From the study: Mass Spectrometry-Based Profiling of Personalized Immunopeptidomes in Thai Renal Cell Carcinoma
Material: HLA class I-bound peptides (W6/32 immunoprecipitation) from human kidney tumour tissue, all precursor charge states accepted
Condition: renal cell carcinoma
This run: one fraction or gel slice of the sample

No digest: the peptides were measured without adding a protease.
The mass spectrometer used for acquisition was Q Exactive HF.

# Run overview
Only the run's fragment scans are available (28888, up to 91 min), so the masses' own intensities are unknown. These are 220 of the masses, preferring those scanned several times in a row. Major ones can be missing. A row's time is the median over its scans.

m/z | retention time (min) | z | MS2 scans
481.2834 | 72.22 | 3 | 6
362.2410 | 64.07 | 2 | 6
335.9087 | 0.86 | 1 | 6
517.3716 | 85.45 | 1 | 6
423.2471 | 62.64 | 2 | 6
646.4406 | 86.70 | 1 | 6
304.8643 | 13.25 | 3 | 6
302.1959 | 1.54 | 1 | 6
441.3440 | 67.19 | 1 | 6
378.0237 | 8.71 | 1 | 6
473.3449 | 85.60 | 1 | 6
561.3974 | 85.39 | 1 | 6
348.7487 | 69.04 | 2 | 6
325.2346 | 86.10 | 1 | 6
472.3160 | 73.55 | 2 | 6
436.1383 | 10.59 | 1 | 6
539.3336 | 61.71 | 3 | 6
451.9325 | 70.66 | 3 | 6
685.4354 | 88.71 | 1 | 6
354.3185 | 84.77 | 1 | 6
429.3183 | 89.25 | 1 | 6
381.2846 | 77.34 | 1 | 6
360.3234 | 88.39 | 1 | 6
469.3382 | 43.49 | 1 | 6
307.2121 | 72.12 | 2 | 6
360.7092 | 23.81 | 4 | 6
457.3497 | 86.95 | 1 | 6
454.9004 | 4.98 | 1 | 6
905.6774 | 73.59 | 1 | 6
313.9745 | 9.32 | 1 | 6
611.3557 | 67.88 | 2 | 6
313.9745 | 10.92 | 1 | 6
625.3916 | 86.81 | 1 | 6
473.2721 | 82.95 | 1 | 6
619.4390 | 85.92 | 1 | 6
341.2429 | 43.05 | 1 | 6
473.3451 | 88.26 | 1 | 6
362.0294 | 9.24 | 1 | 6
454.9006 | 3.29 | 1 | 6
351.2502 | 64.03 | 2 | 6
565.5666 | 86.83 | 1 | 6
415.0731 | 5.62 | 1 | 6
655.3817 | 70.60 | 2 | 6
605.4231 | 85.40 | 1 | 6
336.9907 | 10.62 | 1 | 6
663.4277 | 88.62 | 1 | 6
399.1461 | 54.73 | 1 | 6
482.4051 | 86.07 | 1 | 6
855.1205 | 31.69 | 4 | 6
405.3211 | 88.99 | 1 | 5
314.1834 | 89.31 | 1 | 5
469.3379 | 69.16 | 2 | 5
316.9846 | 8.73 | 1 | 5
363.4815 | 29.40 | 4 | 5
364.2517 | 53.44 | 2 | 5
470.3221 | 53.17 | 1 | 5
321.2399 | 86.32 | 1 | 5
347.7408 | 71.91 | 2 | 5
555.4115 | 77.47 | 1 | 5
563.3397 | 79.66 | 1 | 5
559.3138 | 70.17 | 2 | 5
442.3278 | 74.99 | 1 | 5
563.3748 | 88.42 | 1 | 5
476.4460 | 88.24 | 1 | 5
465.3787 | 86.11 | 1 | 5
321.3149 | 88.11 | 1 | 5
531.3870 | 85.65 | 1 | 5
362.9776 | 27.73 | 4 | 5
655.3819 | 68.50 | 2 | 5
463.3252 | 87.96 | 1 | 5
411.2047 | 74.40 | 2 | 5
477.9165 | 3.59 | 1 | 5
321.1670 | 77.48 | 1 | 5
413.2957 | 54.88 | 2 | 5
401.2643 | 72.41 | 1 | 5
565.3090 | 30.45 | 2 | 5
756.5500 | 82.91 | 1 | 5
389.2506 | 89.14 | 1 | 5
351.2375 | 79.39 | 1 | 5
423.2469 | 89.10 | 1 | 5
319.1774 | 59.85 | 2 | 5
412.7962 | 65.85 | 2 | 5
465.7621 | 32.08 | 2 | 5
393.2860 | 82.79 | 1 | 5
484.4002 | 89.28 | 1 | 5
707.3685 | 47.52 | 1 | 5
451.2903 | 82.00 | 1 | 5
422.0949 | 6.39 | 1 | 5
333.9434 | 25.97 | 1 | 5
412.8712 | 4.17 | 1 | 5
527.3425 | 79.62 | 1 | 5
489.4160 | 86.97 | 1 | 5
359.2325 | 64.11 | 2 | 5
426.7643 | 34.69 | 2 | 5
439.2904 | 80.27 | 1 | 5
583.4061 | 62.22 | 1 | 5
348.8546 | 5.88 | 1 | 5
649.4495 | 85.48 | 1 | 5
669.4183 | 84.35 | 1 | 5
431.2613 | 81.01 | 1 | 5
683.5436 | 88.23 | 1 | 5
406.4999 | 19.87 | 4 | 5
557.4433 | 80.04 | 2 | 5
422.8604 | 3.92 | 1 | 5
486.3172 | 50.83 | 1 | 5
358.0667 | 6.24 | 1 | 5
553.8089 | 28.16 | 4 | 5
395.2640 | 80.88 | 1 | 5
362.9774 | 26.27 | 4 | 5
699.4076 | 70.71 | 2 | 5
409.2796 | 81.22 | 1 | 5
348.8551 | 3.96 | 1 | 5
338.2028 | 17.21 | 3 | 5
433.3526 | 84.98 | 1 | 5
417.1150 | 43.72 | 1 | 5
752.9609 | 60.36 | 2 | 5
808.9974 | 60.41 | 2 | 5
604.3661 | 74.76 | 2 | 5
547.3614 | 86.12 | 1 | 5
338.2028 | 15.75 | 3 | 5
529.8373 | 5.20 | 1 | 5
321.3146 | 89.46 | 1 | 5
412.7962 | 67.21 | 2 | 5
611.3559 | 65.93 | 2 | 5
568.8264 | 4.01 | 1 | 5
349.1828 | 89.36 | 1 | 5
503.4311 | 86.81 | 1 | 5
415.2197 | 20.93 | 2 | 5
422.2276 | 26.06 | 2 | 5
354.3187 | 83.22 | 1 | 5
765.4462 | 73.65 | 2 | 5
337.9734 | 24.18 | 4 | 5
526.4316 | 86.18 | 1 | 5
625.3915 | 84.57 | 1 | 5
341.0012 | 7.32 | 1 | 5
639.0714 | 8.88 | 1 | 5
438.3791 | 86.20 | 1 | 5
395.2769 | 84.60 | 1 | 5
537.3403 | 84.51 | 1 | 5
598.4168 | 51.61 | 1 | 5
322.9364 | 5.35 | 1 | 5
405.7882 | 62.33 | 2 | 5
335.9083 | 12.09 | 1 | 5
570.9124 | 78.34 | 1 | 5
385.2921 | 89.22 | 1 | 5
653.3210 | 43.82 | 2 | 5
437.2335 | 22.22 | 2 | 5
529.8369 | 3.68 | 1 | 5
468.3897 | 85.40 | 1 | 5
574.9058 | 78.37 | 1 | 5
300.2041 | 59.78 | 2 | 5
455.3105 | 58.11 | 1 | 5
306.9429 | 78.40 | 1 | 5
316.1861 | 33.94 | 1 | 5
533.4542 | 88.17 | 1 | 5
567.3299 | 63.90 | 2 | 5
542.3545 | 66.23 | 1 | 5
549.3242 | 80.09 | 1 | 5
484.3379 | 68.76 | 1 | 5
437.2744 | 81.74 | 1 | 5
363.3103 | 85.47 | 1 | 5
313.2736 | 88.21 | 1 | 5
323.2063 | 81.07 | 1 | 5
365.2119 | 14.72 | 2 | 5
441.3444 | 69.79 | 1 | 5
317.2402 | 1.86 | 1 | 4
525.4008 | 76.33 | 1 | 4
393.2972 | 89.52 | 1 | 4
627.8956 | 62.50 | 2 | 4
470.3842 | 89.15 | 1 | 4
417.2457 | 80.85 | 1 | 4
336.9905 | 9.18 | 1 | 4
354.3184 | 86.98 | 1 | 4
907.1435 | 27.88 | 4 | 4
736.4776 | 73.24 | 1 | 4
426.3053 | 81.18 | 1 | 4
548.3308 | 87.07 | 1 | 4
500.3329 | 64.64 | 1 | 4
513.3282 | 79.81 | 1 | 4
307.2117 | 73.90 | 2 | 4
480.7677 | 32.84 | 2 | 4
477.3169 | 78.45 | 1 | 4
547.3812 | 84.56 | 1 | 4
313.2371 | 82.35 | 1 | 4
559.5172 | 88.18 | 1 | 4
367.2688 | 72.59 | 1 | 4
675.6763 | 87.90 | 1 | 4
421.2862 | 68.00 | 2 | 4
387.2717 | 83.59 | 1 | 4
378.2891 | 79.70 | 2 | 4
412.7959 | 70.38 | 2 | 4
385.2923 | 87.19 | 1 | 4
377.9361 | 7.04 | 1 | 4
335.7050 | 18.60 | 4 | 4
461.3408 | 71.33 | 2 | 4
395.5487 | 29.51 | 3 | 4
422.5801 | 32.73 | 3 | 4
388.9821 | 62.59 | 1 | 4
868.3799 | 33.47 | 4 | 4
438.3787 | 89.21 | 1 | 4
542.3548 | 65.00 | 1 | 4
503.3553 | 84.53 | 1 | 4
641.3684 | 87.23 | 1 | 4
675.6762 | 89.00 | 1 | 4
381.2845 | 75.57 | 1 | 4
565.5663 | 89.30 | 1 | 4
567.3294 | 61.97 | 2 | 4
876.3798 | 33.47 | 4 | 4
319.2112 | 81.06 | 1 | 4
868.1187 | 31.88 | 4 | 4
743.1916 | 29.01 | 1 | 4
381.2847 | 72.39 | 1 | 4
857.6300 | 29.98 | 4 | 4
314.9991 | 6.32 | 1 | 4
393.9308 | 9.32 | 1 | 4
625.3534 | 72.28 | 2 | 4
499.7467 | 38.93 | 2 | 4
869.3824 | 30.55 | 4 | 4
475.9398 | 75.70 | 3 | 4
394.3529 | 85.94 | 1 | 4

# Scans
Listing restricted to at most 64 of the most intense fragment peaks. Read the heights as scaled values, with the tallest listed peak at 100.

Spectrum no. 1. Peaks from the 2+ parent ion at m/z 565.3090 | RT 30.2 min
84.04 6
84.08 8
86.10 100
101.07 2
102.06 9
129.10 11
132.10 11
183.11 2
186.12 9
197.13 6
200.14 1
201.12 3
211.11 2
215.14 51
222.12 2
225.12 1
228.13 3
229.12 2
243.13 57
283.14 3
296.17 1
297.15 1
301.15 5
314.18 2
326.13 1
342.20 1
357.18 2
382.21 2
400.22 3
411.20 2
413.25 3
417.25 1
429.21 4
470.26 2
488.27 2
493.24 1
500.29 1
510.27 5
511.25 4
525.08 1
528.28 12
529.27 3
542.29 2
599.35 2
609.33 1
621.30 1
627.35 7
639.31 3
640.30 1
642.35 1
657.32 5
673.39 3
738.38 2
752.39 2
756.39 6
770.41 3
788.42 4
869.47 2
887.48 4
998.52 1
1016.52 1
Peak assignments: 84.04 imm(E-H2O), 84.08 imm(K-NH3), 86.10 imm(L/I), 101.07 imm(Q), 102.06 imm(E), 132.10 y1, 186.12 int. GK, 200.14 int. QV-CO, 201.12 int. EV-CO, 211.11 int. EV-H2O, 215.14 a2, 225.12 b2-H2O, 228.13 int. QV, 229.12 int. EV, 243.13 b2, 301.15 int. DGK, 314.18 int. GKQ, 342.20 b3, 357.18 int. QVE, 400.22 int. VDGK, 413.25 int. GKQV, 429.21 int. DGKQ, 470.26 y4-H2O, 488.27 y4, 642.35 b6, 673.39 y6, 752.39 b7-H2O, 770.41 b7, 788.42 y7, 869.47 b8, 887.48 y8, 998.52 b9, 1016.52 y9
Proposed sequence: IEVDGKQVEL
Estimated confidence: 99%
From: Transforming protein RhoA (RHOA, P61586) (or a close relative)

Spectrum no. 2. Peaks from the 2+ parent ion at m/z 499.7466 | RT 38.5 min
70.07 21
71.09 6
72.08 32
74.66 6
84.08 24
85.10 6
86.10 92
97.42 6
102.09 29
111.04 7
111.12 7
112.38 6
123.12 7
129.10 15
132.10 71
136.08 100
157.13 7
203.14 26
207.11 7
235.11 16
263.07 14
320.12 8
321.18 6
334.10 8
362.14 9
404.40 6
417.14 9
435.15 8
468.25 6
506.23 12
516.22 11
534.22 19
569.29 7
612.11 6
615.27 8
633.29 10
Peak assignments: 72.08 imm(V), 86.10 imm(L/I), 132.10 y1, 136.08 imm(Y), 203.14 y2, 207.11 int. YA-CO, 235.11 int. YA, 263.07 int. M(ox)D, 320.12 b3, 334.10 int. AM(ox)D, 362.14 int. M(ox)DV, 417.14 b4-H2O, 435.15 b4, 506.23 a5, 516.22 b5-H2O, 534.22 b5, 569.29 b6-CH4SO, 615.27 b6-H2O, 633.29 b6
Proposed sequence: TAM(ox)DVVYAL
Estimated confidence: 99%
From: Histone H4 (H4C1, P62805)

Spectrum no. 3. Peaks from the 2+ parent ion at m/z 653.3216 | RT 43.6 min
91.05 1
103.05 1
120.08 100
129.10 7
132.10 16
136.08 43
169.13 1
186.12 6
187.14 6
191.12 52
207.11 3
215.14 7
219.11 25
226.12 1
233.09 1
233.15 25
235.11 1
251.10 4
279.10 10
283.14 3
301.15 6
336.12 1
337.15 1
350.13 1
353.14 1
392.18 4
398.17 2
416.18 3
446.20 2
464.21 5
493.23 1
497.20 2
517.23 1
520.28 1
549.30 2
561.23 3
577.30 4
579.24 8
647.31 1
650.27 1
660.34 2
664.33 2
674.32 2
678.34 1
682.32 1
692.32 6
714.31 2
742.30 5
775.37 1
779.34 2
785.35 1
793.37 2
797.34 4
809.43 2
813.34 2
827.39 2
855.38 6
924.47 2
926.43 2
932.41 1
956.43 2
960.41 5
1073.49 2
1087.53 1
Peak assignments: 120.08 imm(F), 132.10 y1, 136.08 imm(Y), 186.12 int. GK, 191.12 a2, 207.11 int. AY-CO, 215.14 y2-H2O, 219.11 b2, 233.15 y2, 235.11 int. AY, 251.10 int. YD-CO, 279.10 int. YD, 301.15 int. DGK, 336.12 int. YDG, 350.13 int. AYD, 392.18 int. DYL, 416.18 int. DGKD, 464.21 int. YDGK, 493.23 int. DYLT, 497.20 b4, 520.28 int. KDYL, 682.32 b6, 779.34 b7-H2O, 797.34 b7, 809.43 y7, 924.47 y8, 932.41 a8, 960.41 b8, 1073.49 b9, 1087.53 y9
Proposed sequence: FAYDGKDYLTL
Estimated confidence: 99%
From: HLA class I histocompatibility antigen, alpha chain E (HLA-E, P13747)

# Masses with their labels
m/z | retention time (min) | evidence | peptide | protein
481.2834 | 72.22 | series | probably an ethoxylated polymer, in a series with steps of C2H4O | -
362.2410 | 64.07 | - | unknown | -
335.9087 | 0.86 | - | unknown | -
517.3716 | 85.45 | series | probably an ethoxylated polymer, in a series with steps of C2H4O | -
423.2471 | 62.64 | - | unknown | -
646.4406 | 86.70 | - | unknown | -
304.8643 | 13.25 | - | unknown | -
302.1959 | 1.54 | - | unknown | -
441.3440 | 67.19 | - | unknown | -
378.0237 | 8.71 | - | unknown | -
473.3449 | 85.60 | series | probably an ethoxylated polymer, in a series with steps of C2H4O | -
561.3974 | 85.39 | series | probably an ethoxylated polymer, in a series with steps of C2H4O | -
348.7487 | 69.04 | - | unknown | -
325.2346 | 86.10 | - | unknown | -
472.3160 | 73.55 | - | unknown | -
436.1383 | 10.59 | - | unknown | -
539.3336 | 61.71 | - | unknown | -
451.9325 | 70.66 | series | probably an ethoxylated polymer, in a series with steps of C2H4O | -
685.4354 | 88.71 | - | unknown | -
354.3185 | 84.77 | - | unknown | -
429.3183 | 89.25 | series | probably an ethoxylated polymer, in a series with steps of C2H4O | -
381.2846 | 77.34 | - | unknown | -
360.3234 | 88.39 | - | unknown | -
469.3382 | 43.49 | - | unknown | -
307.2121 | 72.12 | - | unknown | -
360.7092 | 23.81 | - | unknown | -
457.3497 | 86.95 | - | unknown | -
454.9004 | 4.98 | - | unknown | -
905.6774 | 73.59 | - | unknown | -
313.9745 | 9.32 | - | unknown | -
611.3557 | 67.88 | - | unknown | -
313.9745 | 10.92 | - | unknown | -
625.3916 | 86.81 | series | probably an ethoxylated polymer, in a series with steps of C2H4O | -
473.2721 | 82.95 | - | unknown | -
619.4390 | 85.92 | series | probably an ethoxylated polymer, in a series with steps of C2H4O | -
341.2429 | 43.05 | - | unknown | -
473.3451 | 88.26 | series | probably an ethoxylated polymer, in a series with steps of C2H4O | -
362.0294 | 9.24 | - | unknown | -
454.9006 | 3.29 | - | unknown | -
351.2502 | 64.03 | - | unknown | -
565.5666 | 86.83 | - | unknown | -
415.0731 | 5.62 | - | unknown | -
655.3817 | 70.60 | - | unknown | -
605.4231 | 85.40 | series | probably an ethoxylated polymer, in a series with steps of C2H4O | -
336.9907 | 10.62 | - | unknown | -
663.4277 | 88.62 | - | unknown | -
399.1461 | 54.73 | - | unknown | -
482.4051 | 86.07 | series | probably an ethoxylated polymer, in a series with steps of C2H4O | -
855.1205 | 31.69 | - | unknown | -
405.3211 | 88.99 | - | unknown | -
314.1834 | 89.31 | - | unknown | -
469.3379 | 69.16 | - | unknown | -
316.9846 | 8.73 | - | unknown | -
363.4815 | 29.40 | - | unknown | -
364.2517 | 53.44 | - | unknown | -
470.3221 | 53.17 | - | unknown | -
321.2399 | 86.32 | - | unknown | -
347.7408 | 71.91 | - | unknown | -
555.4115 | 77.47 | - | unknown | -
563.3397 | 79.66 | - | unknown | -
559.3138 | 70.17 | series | probably an ethoxylated polymer, in a series with steps of C2H4O | -
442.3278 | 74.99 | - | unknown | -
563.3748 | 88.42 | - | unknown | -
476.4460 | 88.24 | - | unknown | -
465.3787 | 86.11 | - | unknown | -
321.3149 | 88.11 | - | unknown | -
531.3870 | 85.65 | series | probably an ethoxylated polymer, in a series with steps of C2H4O | -
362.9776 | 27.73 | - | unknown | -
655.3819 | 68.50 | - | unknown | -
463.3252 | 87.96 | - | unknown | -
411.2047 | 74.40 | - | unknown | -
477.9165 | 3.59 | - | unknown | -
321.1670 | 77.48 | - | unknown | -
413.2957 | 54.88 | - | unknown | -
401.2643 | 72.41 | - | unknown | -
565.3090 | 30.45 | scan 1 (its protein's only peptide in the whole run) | IEVDGKQVEL | RHOA (or a close relative) (rests on one peptide)
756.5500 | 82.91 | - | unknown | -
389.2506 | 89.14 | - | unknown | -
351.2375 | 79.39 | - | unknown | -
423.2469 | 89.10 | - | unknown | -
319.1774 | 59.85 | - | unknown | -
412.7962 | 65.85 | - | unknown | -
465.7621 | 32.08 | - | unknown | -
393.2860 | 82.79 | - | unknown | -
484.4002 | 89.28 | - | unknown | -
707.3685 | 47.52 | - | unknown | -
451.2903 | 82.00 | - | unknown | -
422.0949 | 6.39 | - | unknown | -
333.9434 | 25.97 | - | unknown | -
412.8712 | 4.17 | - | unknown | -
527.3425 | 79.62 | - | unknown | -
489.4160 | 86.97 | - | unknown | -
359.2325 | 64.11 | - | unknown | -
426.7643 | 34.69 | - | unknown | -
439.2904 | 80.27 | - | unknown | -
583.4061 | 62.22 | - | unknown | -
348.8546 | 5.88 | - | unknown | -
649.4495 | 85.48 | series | probably an ethoxylated polymer, in a series with steps of C2H4O | -
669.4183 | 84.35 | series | probably an ethoxylated polymer, in a series with steps of C2H4O | -
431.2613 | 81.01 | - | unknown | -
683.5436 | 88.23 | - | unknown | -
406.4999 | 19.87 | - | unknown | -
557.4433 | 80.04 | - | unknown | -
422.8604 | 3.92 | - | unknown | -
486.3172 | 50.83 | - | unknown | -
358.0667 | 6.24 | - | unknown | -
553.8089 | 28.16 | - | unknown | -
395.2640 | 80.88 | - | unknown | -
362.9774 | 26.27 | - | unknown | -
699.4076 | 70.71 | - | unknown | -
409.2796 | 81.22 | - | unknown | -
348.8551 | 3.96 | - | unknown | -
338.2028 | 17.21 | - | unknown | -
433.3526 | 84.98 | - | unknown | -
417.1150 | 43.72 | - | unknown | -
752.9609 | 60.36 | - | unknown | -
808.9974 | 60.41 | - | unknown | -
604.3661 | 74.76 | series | probably an ethoxylated polymer, in a series with steps of C2H4O | -
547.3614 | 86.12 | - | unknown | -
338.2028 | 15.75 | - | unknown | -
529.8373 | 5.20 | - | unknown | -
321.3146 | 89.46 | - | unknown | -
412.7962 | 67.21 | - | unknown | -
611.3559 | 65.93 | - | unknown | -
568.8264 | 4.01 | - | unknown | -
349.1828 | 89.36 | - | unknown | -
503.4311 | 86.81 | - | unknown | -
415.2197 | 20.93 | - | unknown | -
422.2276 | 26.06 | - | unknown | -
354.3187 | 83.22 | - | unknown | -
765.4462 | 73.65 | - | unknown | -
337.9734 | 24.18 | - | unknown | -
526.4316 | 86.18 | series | probably an ethoxylated polymer, in a series with steps of C2H4O | -
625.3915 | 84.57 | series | probably an ethoxylated polymer, in a series with steps of C2H4O | -
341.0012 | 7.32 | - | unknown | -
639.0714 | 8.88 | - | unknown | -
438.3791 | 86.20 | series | probably an ethoxylated polymer, in a series with steps of C2H4O | -
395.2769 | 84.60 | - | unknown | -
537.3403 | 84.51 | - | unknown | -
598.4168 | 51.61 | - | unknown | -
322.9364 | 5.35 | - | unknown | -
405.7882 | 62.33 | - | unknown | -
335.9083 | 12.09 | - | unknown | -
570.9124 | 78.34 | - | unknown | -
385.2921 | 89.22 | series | probably an ethoxylated polymer, in a series with steps of C2H4O | -
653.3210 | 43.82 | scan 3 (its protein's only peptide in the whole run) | FAYDGKDYLTL | HLA-E (rests on one peptide)
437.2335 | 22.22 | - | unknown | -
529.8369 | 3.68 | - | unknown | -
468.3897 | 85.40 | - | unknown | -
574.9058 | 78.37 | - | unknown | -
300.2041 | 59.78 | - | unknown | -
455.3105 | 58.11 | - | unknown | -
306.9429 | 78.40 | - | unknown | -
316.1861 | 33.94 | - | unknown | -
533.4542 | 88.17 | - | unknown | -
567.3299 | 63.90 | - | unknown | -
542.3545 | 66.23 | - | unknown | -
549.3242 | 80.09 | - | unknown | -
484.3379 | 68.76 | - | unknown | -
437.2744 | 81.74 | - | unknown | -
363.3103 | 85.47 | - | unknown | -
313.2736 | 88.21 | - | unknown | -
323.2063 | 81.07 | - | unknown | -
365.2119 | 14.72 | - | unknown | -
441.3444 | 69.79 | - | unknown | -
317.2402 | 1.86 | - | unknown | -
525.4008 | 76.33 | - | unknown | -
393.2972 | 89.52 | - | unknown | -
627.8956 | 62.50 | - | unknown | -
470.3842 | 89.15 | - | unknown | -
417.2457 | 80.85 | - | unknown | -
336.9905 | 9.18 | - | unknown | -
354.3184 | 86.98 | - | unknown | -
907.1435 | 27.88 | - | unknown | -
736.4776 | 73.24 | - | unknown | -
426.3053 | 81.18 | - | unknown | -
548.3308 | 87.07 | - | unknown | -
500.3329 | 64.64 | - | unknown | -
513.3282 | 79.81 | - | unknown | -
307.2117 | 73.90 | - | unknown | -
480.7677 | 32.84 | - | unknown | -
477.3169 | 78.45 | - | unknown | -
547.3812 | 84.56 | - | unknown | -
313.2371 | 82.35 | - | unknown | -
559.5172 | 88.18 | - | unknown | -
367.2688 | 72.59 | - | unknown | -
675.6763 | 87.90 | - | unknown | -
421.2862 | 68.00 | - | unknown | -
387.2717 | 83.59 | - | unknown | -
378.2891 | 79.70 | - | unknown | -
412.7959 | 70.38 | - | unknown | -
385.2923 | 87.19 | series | probably an ethoxylated polymer, in a series with steps of C2H4O | -
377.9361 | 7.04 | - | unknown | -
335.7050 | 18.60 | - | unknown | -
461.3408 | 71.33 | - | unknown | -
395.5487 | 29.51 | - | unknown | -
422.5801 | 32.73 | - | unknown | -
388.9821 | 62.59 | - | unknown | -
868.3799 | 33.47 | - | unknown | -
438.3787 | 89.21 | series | probably an ethoxylated polymer, in a series with steps of C2H4O | -
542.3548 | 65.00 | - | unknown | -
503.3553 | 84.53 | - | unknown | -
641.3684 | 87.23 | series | probably an ethoxylated polymer, in a series with steps of C2H4O | -
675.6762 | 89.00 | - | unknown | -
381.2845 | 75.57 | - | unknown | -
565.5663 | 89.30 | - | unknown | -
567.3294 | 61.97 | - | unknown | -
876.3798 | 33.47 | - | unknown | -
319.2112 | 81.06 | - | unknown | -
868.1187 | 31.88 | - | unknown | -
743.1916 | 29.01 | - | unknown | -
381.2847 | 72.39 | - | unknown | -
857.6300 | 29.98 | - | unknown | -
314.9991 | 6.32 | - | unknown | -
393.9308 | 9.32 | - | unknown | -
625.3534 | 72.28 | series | probably an ethoxylated polymer, in a series with steps of C2H4O | -
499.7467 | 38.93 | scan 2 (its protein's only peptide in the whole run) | TAM(ox)DVVYAL | H4C1 (rests on one peptide)
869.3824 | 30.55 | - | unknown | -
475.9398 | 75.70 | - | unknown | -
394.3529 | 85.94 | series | probably an ethoxylated polymer, in a series with steps of C2H4O | -

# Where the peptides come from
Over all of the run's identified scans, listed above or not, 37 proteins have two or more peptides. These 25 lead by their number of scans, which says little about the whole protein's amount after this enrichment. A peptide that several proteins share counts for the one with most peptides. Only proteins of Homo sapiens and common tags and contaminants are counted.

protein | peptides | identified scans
Neuroblast differentiation-associated protein AHNAK (AHNAK, Q09666) | 7 | 9
Macrophage colony-stimulating factor 1 receptor (CSF1R, P07333) (or a close relative) | 3 | 9
Albumin (ALB, P02768) | 4 | 6
Dynein light chain roadblock-type 1 (DYNLRB1, Q9NP97) | 2 | 6
Cytoplasmic FMR1-interacting protein 1 (CYFIP1, Q7L576) (or a close relative) | 2 | 6
Antiviral innate immune response receptor RIG-I (RIGI, O95786) | 2 | 5
Disabled homolog 2 (DAB2, P98082) | 3 | 4
Regulator of G-protein signaling 5 (RGS5, O15539) | 3 | 4
Guanine nucleotide-binding protein G(I)/G(S)/G(T) subunit beta-2 (GNB2, P62879) (or a close relative) | 2 | 4
Probable ATP-dependent RNA helicase DDX6 (DDX6, P26196) | 2 | 4
Unconventional myosin-Ic (MYO1C, O00159) | 2 | 4
26S proteasome non-ATPase regulatory subunit 2 (PSMD2, Q13200) | 2 | 4
Exportin-1 (XPO1, O14980) | 2 | 4
Endothelial PAS domain-containing protein 1 (EPAS1, Q99814) | 2 | 4
Spectrin alpha chain, non-erythrocytic 1 (SPTAN1, Q13813) | 2 | 4
Cytoplasmic dynein 1 heavy chain 1 (DYNC1H1, Q14204) | 3 | 3
Hypoxia-inducible factor 1-alpha (HIF1A, Q16665) | 3 | 3
Alpha-actinin-4 (ACTN4, O43707) | 3 | 3
ATP-dependent RNA helicase DHX15 (DHX15, O43143) | 2 | 3
Coatomer subunit epsilon (COPE, O14579) | 2 | 3
Transmembrane protein 43 (TMEM43, Q9BTV4) | 2 | 3
Cyclic AMP-responsive element-binding protein 3 (CREB3, O43889) | 2 | 2
Alkyldihydroxyacetonephosphate synthase, peroxisomal (AGPS, O00116) | 2 | 2
Utrophin (UTRN, P46939) | 2 | 2
YTH domain-containing family protein 2 (YTHDF2, Q9Y5A9) | 2 | 2